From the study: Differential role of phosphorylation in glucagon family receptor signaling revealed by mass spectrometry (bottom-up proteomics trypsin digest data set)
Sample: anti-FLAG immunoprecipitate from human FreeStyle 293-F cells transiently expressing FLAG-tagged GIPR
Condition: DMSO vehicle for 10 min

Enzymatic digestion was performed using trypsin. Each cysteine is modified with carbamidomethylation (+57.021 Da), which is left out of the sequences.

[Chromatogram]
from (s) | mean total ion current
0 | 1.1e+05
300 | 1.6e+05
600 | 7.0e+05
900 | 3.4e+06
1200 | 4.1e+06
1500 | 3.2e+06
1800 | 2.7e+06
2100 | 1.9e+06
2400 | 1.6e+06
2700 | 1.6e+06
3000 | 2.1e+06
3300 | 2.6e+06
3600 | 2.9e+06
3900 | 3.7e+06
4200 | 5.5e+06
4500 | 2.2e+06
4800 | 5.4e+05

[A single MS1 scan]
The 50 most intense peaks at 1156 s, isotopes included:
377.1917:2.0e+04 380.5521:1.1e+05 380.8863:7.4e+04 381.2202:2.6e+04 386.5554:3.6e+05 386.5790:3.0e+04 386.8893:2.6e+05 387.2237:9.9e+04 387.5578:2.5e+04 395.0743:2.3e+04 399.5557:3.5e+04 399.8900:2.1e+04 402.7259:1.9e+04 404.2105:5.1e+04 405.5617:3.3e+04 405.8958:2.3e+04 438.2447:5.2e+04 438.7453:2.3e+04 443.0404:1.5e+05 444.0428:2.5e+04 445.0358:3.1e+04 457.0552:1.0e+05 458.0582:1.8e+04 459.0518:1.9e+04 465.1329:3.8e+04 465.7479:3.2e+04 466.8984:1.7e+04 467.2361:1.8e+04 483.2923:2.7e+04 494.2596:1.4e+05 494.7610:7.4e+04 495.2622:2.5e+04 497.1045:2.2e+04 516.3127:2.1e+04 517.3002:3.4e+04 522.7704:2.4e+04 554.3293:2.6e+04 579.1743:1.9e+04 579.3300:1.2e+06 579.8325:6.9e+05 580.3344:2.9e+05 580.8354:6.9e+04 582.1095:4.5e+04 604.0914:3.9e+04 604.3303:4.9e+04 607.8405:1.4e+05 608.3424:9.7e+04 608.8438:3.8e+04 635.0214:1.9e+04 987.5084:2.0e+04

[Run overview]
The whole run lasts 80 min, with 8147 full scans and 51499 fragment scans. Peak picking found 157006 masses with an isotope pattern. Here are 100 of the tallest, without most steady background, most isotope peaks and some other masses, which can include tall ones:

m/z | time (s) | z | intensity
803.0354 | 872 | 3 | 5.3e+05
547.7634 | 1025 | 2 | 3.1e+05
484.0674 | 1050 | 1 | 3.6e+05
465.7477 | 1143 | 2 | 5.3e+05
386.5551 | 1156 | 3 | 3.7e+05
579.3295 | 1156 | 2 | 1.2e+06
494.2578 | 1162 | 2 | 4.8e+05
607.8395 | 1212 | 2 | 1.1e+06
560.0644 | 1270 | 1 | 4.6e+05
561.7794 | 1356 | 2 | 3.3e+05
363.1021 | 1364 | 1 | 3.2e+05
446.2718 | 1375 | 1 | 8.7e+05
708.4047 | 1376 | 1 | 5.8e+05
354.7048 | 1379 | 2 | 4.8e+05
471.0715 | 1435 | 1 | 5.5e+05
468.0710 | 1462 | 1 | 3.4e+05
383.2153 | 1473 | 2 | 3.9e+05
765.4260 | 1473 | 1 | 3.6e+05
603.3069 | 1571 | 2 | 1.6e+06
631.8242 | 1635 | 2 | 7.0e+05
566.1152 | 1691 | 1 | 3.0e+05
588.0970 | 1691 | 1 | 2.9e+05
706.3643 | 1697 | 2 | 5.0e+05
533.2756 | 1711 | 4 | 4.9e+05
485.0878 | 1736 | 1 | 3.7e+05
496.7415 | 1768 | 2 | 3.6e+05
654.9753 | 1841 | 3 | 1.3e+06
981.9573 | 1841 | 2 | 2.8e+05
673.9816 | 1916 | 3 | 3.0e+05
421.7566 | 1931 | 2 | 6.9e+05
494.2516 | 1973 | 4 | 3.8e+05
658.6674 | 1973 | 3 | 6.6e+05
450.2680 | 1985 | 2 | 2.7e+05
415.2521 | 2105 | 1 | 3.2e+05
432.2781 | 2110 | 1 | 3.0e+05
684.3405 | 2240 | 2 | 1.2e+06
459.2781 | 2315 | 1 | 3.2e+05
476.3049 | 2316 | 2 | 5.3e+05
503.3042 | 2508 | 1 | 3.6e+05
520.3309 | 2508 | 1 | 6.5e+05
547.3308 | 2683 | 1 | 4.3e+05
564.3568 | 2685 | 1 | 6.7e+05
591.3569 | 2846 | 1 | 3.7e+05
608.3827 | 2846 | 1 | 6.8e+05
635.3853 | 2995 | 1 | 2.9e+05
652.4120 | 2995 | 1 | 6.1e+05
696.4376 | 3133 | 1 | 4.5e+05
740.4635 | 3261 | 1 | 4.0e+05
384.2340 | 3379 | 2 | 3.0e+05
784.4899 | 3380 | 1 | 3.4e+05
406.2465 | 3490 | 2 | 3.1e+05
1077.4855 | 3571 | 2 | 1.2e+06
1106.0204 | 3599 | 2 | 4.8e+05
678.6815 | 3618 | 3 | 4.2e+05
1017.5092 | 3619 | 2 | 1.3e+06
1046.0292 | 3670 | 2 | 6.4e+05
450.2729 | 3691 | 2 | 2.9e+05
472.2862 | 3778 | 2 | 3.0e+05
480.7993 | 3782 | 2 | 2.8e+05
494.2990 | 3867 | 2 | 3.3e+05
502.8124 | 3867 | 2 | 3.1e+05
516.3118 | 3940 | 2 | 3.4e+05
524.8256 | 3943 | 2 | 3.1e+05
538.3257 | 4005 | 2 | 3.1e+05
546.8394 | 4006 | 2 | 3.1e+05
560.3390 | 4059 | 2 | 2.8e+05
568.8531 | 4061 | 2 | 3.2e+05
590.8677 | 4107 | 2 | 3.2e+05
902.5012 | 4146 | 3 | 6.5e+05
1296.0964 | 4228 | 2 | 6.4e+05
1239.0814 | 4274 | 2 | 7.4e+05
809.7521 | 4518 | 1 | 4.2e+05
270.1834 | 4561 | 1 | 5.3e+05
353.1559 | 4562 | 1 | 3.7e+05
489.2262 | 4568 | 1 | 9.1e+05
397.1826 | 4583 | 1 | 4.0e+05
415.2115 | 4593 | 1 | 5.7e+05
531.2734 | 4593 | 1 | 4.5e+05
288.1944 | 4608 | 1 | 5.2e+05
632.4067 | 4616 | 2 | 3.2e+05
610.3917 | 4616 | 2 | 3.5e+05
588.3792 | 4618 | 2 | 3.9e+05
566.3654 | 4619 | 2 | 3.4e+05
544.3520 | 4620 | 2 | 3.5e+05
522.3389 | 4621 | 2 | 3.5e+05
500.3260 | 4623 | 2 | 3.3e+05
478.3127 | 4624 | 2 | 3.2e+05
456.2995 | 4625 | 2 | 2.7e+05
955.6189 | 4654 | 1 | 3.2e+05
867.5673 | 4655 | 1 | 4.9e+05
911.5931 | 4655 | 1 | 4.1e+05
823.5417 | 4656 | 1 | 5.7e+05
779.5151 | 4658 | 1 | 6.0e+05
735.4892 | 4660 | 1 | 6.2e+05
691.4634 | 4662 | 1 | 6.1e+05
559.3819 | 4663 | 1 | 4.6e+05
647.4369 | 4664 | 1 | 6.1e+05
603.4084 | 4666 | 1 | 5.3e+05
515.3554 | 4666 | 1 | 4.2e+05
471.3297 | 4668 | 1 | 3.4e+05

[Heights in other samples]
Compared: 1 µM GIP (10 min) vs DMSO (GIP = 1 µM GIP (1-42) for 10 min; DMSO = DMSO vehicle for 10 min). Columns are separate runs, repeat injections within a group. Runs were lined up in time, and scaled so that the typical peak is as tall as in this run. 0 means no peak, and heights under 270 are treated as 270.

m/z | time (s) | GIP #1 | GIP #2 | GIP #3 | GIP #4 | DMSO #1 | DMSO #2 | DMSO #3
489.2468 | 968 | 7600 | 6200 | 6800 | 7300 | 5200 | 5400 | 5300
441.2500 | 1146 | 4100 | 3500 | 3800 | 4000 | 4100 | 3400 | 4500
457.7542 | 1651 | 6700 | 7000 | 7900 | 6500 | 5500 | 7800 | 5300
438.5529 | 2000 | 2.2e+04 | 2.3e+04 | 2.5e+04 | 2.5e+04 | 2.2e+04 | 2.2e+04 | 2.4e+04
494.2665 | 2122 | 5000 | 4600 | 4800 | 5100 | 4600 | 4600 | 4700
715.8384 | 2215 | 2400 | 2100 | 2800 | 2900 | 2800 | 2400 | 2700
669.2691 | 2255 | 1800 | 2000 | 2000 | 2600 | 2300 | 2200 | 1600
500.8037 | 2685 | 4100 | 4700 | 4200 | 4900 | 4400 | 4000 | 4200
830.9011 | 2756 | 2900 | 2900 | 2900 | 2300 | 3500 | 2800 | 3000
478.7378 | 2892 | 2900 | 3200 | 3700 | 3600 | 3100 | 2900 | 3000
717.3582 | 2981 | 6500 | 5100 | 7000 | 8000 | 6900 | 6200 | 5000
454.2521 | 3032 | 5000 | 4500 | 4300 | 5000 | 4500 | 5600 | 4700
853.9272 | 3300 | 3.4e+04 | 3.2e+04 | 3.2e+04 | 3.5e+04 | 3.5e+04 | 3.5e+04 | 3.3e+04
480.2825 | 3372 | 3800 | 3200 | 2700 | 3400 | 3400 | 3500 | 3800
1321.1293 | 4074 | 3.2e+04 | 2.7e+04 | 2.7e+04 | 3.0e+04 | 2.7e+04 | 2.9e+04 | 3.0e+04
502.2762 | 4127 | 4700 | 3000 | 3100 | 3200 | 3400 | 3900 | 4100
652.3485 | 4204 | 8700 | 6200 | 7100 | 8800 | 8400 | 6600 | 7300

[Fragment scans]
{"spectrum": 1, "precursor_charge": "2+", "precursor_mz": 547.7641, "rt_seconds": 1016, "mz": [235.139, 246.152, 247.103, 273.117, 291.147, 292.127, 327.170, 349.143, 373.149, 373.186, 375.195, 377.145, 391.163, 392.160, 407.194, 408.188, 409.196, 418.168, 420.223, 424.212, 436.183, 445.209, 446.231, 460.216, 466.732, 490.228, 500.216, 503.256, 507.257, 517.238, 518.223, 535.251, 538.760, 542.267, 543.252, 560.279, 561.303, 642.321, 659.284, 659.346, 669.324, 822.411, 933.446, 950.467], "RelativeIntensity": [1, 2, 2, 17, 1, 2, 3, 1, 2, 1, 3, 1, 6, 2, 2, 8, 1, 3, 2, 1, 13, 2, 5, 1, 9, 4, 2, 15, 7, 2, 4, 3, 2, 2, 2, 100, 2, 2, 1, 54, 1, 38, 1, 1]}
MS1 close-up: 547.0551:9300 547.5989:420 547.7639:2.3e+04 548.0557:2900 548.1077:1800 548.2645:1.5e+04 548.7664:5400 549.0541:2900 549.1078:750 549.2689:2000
Putative peptide: SGQYVGGAEAR
Probability correct: 0.99
From: Streptavidin (P22629, Streptomyces avidinii), a common contaminant
Fragment annotation: 246.152 y2; 273.117 b3; 292.127 QY internal; 375.195 y3; 408.188 a4; 418.168 b4-H2O; 436.183 b4; 446.231 y4; 466.732 y9-H2O++; 503.256 y5; 507.257 a5; 517.238 b5-H2O; 518.223 b5-NH3; 535.251 b5; 538.760 prec-H2O++; 542.267 y6-H2O; 543.252 y6-NH3; 560.279 y6; 642.321 y7-NH3; 659.346 y7; 822.411 y8; 933.446 y9-NH3; 950.467 y9

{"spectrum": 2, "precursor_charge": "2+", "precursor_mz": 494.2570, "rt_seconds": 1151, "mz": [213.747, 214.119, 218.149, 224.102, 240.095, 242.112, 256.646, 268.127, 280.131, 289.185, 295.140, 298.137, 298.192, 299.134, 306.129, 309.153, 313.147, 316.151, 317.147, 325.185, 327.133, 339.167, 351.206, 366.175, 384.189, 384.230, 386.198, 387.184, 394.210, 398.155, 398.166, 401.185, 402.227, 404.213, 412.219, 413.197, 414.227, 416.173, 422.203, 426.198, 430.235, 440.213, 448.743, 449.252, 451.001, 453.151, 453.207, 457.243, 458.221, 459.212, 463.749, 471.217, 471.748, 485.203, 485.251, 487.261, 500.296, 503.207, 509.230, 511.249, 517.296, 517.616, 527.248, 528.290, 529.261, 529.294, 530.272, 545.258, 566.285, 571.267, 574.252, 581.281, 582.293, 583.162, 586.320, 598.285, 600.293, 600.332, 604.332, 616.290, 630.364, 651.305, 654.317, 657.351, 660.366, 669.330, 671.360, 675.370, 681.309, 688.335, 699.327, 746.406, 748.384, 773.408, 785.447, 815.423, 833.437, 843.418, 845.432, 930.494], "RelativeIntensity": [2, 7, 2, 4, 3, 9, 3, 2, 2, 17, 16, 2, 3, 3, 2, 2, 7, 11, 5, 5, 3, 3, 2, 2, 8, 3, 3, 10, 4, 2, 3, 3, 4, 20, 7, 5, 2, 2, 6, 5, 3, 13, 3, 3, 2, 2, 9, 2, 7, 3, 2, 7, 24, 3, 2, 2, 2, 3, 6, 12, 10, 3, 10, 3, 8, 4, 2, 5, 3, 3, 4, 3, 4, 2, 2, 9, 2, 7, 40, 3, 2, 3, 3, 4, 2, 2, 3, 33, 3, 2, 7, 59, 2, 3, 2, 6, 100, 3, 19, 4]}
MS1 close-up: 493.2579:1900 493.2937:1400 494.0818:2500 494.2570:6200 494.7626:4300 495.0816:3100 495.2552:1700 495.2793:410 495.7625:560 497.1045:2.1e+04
Putative peptide: QAAEALDAAK
Probability correct: 0.90
From: Intestinal-type alkaline phosphatase (ALPI, P09923)
Fragment annotation: 218.149 y2; 289.185 y3; 386.198 y4-H2O; 387.184 y4-NH3; 404.213 y4; 453.207 b5-H2O; 471.217 b5; 485.251 prec-H2O++; 517.296 y5; 566.285 b6-H2O; 699.327 b7

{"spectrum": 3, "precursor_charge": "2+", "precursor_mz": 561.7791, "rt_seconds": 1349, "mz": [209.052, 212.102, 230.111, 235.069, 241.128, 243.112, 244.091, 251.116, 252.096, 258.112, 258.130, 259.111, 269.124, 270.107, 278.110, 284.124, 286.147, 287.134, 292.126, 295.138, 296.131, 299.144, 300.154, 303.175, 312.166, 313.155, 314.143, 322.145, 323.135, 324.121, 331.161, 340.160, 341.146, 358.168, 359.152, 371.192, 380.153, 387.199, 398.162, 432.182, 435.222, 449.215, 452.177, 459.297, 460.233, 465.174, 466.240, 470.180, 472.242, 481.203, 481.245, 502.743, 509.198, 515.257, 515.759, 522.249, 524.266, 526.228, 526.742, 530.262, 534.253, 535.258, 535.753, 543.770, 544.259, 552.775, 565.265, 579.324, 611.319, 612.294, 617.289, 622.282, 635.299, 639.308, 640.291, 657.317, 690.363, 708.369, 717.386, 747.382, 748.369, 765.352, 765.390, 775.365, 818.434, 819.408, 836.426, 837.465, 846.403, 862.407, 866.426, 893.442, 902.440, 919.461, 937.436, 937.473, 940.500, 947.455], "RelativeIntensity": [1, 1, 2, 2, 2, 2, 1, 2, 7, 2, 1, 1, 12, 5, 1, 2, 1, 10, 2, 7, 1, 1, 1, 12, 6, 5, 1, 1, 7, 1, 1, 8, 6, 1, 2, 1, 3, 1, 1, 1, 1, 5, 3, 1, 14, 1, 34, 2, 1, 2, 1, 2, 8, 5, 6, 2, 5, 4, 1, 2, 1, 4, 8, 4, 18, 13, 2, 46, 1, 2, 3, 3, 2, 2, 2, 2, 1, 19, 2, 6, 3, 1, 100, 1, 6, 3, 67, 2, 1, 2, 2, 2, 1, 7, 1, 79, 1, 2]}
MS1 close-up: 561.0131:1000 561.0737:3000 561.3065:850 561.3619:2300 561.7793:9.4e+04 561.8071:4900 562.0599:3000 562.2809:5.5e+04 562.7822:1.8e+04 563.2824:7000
Putative peptide: GQTAGELYQR
Probability correct: 0.99
From: Gastric inhibitory polypeptide receptor (GIPR, P48546)
Fragment annotation: 212.102 QT-H2O internal; 230.111 QT internal; 269.124 b3-H2O; 270.107 b3-NH3; 286.147 y2-NH3; 287.134 b3; 292.126 YQ internal; 300.154 GEL internal; 303.175 y2; 340.160 b4-H2O; 341.146 b4-NH3; 358.168 b4; 371.192 AGEL internal; 398.162 b5-NH3; 449.215 y3-NH3; 460.233 y8-H2O++; 466.240 y3; 524.266 y9-H2O++; 526.228 b6-H2O; 534.253 ELYQ internal; 552.775 prec-H2O++; 579.324 y4; 639.308 b7-H2O; 640.291 b7-NH3; 657.317 b7; 690.363 y5-H2O; 708.369 y5; 747.382 y6-H2O; 748.369 y6-NH3; 765.390 y6; 819.408 y7-NH3; 836.426 y7; 919.461 y8-H2O; 937.473 y8

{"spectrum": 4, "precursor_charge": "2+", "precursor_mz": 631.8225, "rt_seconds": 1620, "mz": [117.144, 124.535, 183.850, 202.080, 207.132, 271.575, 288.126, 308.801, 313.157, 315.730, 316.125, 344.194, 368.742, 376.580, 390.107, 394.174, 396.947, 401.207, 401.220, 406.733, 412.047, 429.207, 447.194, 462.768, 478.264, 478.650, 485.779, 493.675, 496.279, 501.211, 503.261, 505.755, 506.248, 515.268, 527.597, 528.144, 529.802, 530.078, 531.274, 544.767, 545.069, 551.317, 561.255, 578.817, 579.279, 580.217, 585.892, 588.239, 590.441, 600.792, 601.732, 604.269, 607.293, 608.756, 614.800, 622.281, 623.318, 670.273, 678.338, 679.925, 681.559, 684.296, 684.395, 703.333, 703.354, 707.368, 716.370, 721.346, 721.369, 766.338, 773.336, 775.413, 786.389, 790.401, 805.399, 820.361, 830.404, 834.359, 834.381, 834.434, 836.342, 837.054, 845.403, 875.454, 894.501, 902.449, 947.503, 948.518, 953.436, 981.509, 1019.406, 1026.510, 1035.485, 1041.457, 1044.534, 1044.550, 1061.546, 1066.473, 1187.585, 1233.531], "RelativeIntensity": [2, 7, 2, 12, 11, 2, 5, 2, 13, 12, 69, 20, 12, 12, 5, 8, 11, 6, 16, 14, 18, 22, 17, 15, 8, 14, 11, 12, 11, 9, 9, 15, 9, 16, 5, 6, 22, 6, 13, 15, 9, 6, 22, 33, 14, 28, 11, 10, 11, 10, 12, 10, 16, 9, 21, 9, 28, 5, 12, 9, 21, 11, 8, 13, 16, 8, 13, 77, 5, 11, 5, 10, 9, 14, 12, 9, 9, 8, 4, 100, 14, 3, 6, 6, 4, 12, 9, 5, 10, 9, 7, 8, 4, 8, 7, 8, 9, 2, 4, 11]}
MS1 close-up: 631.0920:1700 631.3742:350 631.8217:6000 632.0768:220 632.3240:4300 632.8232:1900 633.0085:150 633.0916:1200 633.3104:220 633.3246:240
Putative peptide: SNNIINETTTR
Probability correct: 0.99
From: Structural maintenance of chromosomes protein 4 (SMC4, Q9NTJ3)
Fragment annotation: 202.080 b2; 288.126 a3; 316.125 b3; 429.207 b4; 478.264 y4; 531.274 y9++; 607.293 y5; 623.318 prec-NH3++; 703.333 y6-H2O; 721.346 y6; 834.434 y7; 947.503 y8; 1044.534 y9-NH3; 1061.546 y9

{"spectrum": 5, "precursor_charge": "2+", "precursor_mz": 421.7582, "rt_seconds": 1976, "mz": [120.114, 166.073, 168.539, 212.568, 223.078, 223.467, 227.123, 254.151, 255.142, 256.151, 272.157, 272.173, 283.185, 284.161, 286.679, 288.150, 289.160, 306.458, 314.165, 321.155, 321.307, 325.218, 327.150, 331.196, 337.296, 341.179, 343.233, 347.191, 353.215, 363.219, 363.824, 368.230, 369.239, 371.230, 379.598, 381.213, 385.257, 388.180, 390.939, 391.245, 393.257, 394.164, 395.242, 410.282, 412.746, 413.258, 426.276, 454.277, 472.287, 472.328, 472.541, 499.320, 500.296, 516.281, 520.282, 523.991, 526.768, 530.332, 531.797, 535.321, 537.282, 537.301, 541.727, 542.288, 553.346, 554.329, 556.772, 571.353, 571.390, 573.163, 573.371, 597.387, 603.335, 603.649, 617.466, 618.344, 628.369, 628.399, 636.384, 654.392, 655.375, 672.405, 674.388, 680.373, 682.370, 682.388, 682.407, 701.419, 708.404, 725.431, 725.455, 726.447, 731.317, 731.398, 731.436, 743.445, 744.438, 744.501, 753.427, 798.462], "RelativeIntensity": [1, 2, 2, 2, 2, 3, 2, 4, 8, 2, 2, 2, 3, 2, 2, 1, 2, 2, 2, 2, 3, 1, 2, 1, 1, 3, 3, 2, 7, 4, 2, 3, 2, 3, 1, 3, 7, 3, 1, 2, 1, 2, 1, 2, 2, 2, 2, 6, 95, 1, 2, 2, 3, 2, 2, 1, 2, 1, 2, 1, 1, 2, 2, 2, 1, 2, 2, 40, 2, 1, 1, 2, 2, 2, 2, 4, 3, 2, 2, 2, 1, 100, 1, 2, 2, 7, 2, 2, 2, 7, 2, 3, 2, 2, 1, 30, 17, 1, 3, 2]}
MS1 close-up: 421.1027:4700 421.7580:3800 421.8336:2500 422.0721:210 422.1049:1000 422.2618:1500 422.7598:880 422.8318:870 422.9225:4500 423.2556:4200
Putative peptide: VATVSLPR
Probability correct: 0.99
From: Trypsin (P00761, Sus scrofa), a common contaminant
Fragment annotation: 254.151 b3-H2O; 255.142 y2-NH3; 272.157 b3; 272.173 y2; 343.233 a4; 353.215 b4-H2O; 363.219 y7-H2O++; 368.230 y3-NH3; 371.230 b4; 385.257 y3; 454.277 y4-H2O; 472.287 y4; 553.346 y5-H2O; 554.329 y5-NH3; 571.353 b6; 654.392 y6-H2O; 655.375 y6-NH3; 672.405 y6; 725.431 y7-H2O; 743.445 y7

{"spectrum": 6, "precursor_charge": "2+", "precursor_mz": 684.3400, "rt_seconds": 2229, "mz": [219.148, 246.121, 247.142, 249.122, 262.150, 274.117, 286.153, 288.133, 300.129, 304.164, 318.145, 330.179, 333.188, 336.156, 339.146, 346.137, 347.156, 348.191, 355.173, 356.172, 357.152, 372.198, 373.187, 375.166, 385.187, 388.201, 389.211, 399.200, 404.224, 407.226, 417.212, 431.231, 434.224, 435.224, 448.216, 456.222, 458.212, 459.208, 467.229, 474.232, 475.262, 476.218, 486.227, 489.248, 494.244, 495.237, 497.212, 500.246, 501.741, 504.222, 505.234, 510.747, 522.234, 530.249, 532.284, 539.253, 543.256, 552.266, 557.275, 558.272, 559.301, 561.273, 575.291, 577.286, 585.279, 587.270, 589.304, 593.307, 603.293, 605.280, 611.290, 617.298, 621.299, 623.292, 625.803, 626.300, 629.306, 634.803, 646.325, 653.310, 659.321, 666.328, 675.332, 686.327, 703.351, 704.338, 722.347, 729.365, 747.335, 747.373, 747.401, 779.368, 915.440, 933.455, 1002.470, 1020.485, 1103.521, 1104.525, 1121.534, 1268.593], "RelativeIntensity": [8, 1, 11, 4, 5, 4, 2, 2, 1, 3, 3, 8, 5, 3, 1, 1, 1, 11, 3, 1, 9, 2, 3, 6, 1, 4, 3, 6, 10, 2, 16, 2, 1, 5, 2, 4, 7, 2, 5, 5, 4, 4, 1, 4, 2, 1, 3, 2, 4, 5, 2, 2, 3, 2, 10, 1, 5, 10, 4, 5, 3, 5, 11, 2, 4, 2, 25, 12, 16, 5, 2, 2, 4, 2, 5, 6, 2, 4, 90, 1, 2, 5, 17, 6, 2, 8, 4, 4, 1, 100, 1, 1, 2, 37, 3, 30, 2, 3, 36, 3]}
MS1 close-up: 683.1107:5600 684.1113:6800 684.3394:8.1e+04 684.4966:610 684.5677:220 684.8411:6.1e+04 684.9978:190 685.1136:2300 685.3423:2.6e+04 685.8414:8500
Putative peptide: VFTSWTGGGAAASR
Probability correct: 0.99
From: Protease 1 (P15636, Achromobacter lyticus), a common contaminant
Fragment annotation: 219.148 a2; 246.121 SW-CO internal; 247.142 b2; 249.122 FT internal; 262.150 y2; 274.117 SW internal; 286.153 y7-H2O++; 288.133 WT internal; 318.145 FTS-H2O internal; 330.179 b3-H2O; 333.188 y3; 336.156 FTS internal; 348.191 b3; 357.152 TSW-H2O internal; 375.166 TSW internal; 404.224 y4; 407.226 a4; 417.212 b4-H2O; 435.224 b4; 467.229 y10++; 475.262 y5; 501.741 y11-H2O++; 510.747 y11++; 522.234 FTSW internal; 532.284 y6; 552.266 y12-H2O++; 561.273 y12++; 589.304 y7; 593.307 a5; 603.293 b5-H2O; 621.299 b5; 625.803 y13-H2O++; 626.300 y13-H2O++ 13C; 629.306 y8-NH3; 634.803 y13++; 646.325 y8; 675.332 prec-H2O++; 704.338 b6-H2O; 722.347 b6; 729.365 y9-H2O; 747.373 y9; 779.368 b7; 915.440 y10-H2O; 933.455 y10; 1002.470 y11-H2O; 1020.485 y11; 1103.521 y12-H2O; 1121.534 y12; 1268.593 y13

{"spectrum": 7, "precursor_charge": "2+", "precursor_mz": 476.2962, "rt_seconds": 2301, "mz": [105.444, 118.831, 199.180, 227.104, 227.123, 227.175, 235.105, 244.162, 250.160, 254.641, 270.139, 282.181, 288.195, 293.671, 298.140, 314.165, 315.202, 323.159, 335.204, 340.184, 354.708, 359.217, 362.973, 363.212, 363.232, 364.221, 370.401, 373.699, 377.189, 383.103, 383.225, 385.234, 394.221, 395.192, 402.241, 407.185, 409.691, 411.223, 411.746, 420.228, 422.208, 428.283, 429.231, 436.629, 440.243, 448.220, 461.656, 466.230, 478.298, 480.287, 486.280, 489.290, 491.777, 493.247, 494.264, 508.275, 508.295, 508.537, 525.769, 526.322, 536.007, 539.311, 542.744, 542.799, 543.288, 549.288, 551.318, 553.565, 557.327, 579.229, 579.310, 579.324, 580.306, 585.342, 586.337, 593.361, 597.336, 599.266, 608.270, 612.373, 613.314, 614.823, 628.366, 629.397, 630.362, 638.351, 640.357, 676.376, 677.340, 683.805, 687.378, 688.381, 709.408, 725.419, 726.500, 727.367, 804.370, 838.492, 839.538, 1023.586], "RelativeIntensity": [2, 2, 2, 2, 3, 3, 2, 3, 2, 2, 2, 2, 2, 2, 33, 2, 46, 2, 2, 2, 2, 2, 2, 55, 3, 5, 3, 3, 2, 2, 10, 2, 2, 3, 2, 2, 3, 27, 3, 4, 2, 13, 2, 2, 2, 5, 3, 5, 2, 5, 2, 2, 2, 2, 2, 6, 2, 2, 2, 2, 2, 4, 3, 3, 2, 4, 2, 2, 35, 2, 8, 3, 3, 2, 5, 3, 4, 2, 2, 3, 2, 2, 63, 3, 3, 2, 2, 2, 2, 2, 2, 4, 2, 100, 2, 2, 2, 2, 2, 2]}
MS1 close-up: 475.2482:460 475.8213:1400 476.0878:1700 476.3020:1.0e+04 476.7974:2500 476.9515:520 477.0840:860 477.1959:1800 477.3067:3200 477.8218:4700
Putative peptide: LLPAELPAK
Probability correct: 0.99
From: DNA-dependent protein kinase catalytic subunit (PRKDC, P78527)
Fragment annotation: 199.180 a2; 227.175 b2; 282.181 LPA internal; 298.140 PAE internal; 315.202 y3; 340.184 ELP internal; 363.212 y7++; 411.223 LPAE internal; 428.283 y4; 508.275 PAELP internal; 539.311 y5-H2O; 557.327 y5; 579.310 PAELPA internal; 628.366 y6; 725.419 y7; 838.492 y8

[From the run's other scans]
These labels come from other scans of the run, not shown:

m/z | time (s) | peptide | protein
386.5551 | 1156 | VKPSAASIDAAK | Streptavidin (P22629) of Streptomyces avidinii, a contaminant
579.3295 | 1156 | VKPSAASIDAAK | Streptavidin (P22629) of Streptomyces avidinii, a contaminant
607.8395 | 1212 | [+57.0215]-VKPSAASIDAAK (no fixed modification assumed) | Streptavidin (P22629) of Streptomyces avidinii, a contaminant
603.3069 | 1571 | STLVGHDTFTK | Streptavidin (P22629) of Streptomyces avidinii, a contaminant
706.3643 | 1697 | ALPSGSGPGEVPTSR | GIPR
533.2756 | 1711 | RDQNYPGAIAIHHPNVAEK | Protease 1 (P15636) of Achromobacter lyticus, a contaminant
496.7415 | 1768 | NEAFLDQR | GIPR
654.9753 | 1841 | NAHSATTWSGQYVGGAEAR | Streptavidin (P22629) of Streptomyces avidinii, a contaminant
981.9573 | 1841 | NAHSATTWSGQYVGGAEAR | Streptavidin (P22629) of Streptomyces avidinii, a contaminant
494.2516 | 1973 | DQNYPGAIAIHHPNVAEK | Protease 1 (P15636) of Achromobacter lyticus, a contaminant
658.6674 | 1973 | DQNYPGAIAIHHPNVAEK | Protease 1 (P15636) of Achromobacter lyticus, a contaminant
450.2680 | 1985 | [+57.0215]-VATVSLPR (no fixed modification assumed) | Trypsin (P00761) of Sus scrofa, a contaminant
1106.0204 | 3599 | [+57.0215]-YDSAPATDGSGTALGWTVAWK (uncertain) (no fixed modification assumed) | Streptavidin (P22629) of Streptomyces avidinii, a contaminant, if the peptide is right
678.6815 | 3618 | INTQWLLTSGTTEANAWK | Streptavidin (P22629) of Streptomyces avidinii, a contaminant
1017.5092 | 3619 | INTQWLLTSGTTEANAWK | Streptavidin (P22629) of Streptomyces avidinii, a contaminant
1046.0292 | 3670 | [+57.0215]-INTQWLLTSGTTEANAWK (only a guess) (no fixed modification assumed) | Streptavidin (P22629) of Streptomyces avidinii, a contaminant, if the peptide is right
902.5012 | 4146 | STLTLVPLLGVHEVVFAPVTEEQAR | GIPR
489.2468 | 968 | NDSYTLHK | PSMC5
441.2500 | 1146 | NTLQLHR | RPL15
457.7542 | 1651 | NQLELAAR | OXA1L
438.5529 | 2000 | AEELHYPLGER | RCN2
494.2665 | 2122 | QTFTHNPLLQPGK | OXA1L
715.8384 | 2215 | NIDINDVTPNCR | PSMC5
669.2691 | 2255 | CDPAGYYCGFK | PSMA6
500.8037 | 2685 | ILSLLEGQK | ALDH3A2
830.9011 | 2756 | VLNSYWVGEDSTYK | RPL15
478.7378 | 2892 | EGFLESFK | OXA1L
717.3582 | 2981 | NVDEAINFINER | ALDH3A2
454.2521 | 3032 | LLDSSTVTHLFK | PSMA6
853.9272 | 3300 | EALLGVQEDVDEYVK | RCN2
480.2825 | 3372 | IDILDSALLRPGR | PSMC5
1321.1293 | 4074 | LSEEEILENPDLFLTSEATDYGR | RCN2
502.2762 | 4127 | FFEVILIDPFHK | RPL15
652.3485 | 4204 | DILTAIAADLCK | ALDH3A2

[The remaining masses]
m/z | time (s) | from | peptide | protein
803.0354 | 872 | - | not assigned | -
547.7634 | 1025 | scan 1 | SGQYVGGAEAR | Streptavidin (P22629) of Streptomyces avidinii, a contaminant
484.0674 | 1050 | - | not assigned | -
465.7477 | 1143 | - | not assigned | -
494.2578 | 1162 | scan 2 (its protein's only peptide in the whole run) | QAAEALDAAK | ALPI (rests on one peptide)
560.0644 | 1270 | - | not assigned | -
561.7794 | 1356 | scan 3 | GQTAGELYQR | GIPR
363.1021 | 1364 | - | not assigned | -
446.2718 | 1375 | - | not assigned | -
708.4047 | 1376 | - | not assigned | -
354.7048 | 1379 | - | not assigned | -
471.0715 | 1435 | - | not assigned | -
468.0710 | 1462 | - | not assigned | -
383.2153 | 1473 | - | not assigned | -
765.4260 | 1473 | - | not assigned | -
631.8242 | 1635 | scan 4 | SNNIINETTTR | SMC4
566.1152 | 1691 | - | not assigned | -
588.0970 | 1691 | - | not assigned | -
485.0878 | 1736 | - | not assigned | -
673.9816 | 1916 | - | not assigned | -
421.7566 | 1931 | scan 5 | VATVSLPR | Trypsin (P00761) of Sus scrofa, a contaminant
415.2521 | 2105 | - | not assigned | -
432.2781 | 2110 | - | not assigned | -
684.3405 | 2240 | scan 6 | VFTSWTGGGAAASR | Protease 1 (P15636) of Achromobacter lyticus, a contaminant
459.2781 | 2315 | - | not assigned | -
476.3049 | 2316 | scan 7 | LLPAELPAK | PRKDC
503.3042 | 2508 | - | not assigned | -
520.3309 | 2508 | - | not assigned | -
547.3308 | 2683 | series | likely a PEG-type polymer or detergent, in a series with steps of C2H4O | -
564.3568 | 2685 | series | likely a PEG-type polymer or detergent, in a series with steps of C2H4O | -
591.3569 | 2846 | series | likely a PEG-type polymer or detergent, in a series with steps of C2H4O | -
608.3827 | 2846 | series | likely a PEG-type polymer or detergent, in a series with steps of C2H4O | -
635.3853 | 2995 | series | likely a PEG-type polymer or detergent, in a series with steps of C2H4O | -
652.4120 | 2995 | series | likely a PEG-type polymer or detergent, in a series with steps of C2H4O | -
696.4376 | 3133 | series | likely a PEG-type polymer or detergent, in a series with steps of C2H4O | -
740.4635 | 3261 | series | likely a PEG-type polymer or detergent, in a series with steps of C2H4O | -
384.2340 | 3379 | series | likely a PEG-type polymer or detergent, in a series with steps of C2H4O | -
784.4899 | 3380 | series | likely a PEG-type polymer or detergent, in a series with steps of C2H4O | -
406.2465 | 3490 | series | likely a PEG-type polymer or detergent, in a series with steps of C2H4O | -
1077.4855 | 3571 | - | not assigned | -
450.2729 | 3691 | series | likely a PEG-type polymer or detergent, in a series with steps of C2H4O | -
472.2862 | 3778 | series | likely a PEG-type polymer or detergent, in a series with steps of C2H4O | -
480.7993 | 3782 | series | likely a PEG-type polymer or detergent, in a series with steps of C2H4O | -
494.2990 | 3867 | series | likely a PEG-type polymer or detergent, in a series with steps of C2H4O | -
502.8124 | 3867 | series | likely a PEG-type polymer or detergent, in a series with steps of C2H4O | -
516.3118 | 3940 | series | likely a PEG-type polymer or detergent, in a series with steps of C2H4O | -
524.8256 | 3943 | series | likely a PEG-type polymer or detergent, in a series with steps of C2H4O | -
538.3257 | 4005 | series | likely a PEG-type polymer or detergent, in a series with steps of C2H4O | -
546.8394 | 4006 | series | likely a PEG-type polymer or detergent, in a series with steps of C2H4O | -
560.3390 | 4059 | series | likely a PEG-type polymer or detergent, in a series with steps of C2H4O | -
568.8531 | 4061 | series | likely a PEG-type polymer or detergent, in a series with steps of C2H4O | -
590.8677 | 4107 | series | likely a PEG-type polymer or detergent, in a series with steps of C2H4O | -
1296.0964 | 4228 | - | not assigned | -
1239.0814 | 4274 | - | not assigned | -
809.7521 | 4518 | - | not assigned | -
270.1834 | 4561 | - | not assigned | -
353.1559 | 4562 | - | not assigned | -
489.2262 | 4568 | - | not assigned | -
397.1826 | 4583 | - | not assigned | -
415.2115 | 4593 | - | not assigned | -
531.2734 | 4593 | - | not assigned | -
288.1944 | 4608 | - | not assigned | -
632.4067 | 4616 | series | likely a PEG-type polymer or detergent, in a series with steps of C2H4O | -
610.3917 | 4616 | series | likely a PEG-type polymer or detergent, in a series with steps of C2H4O | -
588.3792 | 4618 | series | likely a PEG-type polymer or detergent, in a series with steps of C2H4O | -
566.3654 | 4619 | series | likely a PEG-type polymer or detergent, in a series with steps of C2H4O | -
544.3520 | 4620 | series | likely a PEG-type polymer or detergent, in a series with steps of C2H4O | -
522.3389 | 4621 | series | likely a PEG-type polymer or detergent, in a series with steps of C2H4O | -
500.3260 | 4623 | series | likely a PEG-type polymer or detergent, in a series with steps of C2H4O | -
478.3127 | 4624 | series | likely a PEG-type polymer or detergent, in a series with steps of C2H4O | -
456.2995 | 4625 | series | likely a PEG-type polymer or detergent, in a series with steps of C2H4O | -
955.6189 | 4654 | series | likely a PEG-type polymer or detergent, in a series with steps of C2H4O | -
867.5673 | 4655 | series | likely a PEG-type polymer or detergent, in a series with steps of C2H4O | -
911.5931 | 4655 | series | likely a PEG-type polymer or detergent, in a series with steps of C2H4O | -
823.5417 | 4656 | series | likely a PEG-type polymer or detergent, in a series with steps of C2H4O | -
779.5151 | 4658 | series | likely a PEG-type polymer or detergent, in a series with steps of C2H4O | -
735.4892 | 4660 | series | likely a PEG-type polymer or detergent, in a series with steps of C2H4O | -
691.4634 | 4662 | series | likely a PEG-type polymer or detergent, in a series with steps of C2H4O | -
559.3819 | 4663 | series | likely a PEG-type polymer or detergent, in a series with steps of C2H4O | -
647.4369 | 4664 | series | likely a PEG-type polymer or detergent, in a series with steps of C2H4O | -
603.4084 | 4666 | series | likely a PEG-type polymer or detergent, in a series with steps of C2H4O | -
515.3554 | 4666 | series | likely a PEG-type polymer or detergent, in a series with steps of C2H4O | -
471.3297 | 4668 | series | likely a PEG-type polymer or detergent, in a series with steps of C2H4O | -

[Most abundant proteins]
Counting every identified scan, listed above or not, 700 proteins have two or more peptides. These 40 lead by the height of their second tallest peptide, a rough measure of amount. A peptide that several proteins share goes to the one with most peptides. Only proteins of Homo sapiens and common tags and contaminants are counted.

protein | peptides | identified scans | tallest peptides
Streptavidin (P22629, Streptomyces avidinii), a common contaminant | 53 | 861 | 1.6e+06 1.3e+06 1.3e+06
Protease 1 (P15636, Achromobacter lyticus), a common contaminant | 50 | 381 | 1.2e+06 6.6e+05 5.3e+05
Gastric inhibitory polypeptide receptor (GIPR, P48546) | 42 | 208 | 6.5e+05 5.0e+05 3.6e+05
Heat shock 70 kDa protein 1A (HSPA1A, P0DMV8) | 55 | 376 | 2.7e+05 2.3e+05 2.3e+05
Tubulin alpha-1A chain (TUBA1A, Q71U36) (or a close relative) | 34 | 186 | 2.1e+05 2.0e+05 1.8e+05
Keratin, type II cytoskeletal 1 (KRT1, P04264), a common contaminant | 65 | 220 | 2.2e+05 1.5e+05 1.2e+05
Actin, cytoplasmic 2 (ACTG1, P63261) | 25 | 131 | 1.5e+05 1.4e+05 1.1e+05
Tubulin beta-4B chain (TUBB4B, P68371) | 37 | 218 | 1.3e+05 1.2e+05 8.4e+04
Elongation factor 1-alpha 1 (EEF1A1, P68104) (or a close relative) | 23 | 106 | 1.2e+05 1.2e+05 9.5e+04
Ubiquitin-ribosomal protein eS31 fusion protein (RPS27A, P62979) | 11 | 44 | 1.2e+05 1.1e+05 7.9e+04
Trypsin (P00761, Sus scrofa), a common contaminant | 10 | 35 | 6.9e+05 9.2e+04 3.5e+04
Albumin (ALB, P02769, Bos taurus), a common contaminant | 47 | 241 | 9.8e+04 7.9e+04 7.7e+04
Lipoamide acyltransferase component of branched-chain alpha-keto acid dehydrogenase complex, mitochondrial (DBT, P11182) | 26 | 161 | 1.1e+05 7.5e+04 7.2e+04
Keratin, type I cytoskeletal 10 (KRT10, P13645), a common contaminant | 48 | 169 | 8.6e+04 7.2e+04 7.2e+04
Myosin light polypeptide 6 (MYL6, P60660) | 6 | 29 | 6.8e+04 6.7e+04 4.5e+04
Methylcrotonoyl-CoA carboxylase beta chain, mitochondrial (MCCC2, Q9HCC0) | 42 | 221 | 7.1e+04 6.1e+04 5.9e+04
Tubulin alpha-1B chain (TUBA1B, P68363) (or a close relative) | 2 | 15 | 1.1e+05 6.1e+04
Dihydrolipoyllysine-residue acetyltransferase component of pyruvate dehydrogenase complex, mitochondrial (DLAT, P10515) | 23 | 121 | 6.1e+04 5.6e+04 4.9e+04
Small ribosomal subunit protein uS13 (RPS18, P62269) | 12 | 61 | 8.2e+04 5.6e+04 5.3e+04
Keratin, type II cytoskeletal 2 epidermal (KRT2, P35908), a common contaminant | 44 | 116 | 8.1e+04 5.0e+04 4.3e+04
Myosin regulatory light chain 12A (MYL12A, P19105) (or a close relative) | 9 | 44 | 5.3e+04 5.0e+04 3.4e+04
Myosin-9 (MYH9, P35579) | 122 | 432 | 6.0e+04 4.9e+04 4.8e+04
Tubulin beta chain (TUBB, P07437) | 5 | 47 | 8.9e+04 4.9e+04 2.7e+04
Elongation factor 1-delta (EEF1D, P29692) | 19 | 65 | 4.9e+04 4.7e+04 3.5e+04
BAG family molecular chaperone regulator 2 (BAG2, O95816) | 15 | 50 | 6.1e+04 4.6e+04 4.2e+04
Keratin, type I cytoskeletal 9 (KRT9, P35527), a common contaminant | 43 | 127 | 6.2e+04 4.5e+04 3.8e+04
Small ribosomal subunit protein eS25 (RPS25, P62851) | 4 | 15 | 4.4e+04 4.1e+04 3.5e+04
Elongation factor 1-gamma (EEF1G, P26641) | 32 | 121 | 6.6e+04 4.0e+04 3.5e+04
Small ribosomal subunit protein eS19 (RPS19, P39019) | 10 | 32 | 4.8e+04 3.9e+04 3.7e+04
Large ribosomal subunit protein P2 (RPLP2, P05387) | 7 | 33 | 5.2e+04 3.8e+04 2.0e+04
Calmodulin-1 (CALM1, P0DP23) | 8 | 19 | 4.6e+04 3.8e+04 3.1e+04
Elongation factor 1-beta (EEF1B2, P24534) | 10 | 35 | 3.6e+04 3.5e+04 2.9e+04
Sarcoplasmic/endoplasmic reticulum calcium ATPase 2 (ATP2A2, P16615) | 50 | 151 | 4.0e+04 3.4e+04 2.9e+04
Heat shock cognate 71 kDa protein (HSPA8, P11142) | 30 | 102 | 4.7e+04 3.3e+04 3.1e+04
ADP/ATP translocase 2 (SLC25A5, P05141) | 21 | 53 | 4.0e+04 3.2e+04 2.4e+04
Propionyl-CoA carboxylase beta chain, mitochondrial (PCCB, P05166) | 26 | 110 | 3.3e+04 3.1e+04 2.9e+04
Vimentin (VIM, P08670) | 31 | 73 | 8.8e+04 2.9e+04 2.0e+04
Small ribosomal subunit protein eS7 (RPS7, P62081) | 7 | 23 | 3.6e+04 2.9e+04 2.2e+04
Small ribosomal subunit protein uS3 (RPS3, P23396) | 20 | 62 | 3.0e+04 2.8e+04 1.9e+04
Large ribosomal subunit protein eL22 (RPL22, P35268) | 4 | 9 | 3.3e+04 2.8e+04 1.1e+04

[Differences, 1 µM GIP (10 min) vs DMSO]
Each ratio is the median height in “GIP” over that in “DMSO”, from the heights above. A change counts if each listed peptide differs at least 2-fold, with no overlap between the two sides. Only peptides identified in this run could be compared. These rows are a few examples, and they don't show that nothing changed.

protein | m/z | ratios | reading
Mitochondrial inner membrane protein OXA1L (OXA1L, Q15070) | 457.7542, 494.2665, 478.7378 | 1.2, 1.1, 1.1 | no clear change
Aldehyde dehydrogenase family 3 member A2 (ALDH3A2, P51648) | 652.3485, 717.3582, 500.8037 | 1.1, 1.1, 1.1 | no clear change
Reticulocalbin-2 (RCN2, Q14257) | 853.9272, 1321.1293, 438.5529 | 0.94, 0.98, 1.1 | no clear change
26S proteasome regulatory subunit 8 (PSMC5, P62195) | 489.2468, 480.2825, 715.8384 | 1.3, 0.94, 0.96 | no clear change
Proteasome subunit alpha type-6 (PSMA6, P60900) | 454.2521, 669.2691 | 1, 0.91 | no clear change
Large ribosomal subunit protein eL15 (RPL15, P61313) | 441.2500, 830.9011, 502.2762 | 0.95, 0.97, 0.81 | no clear change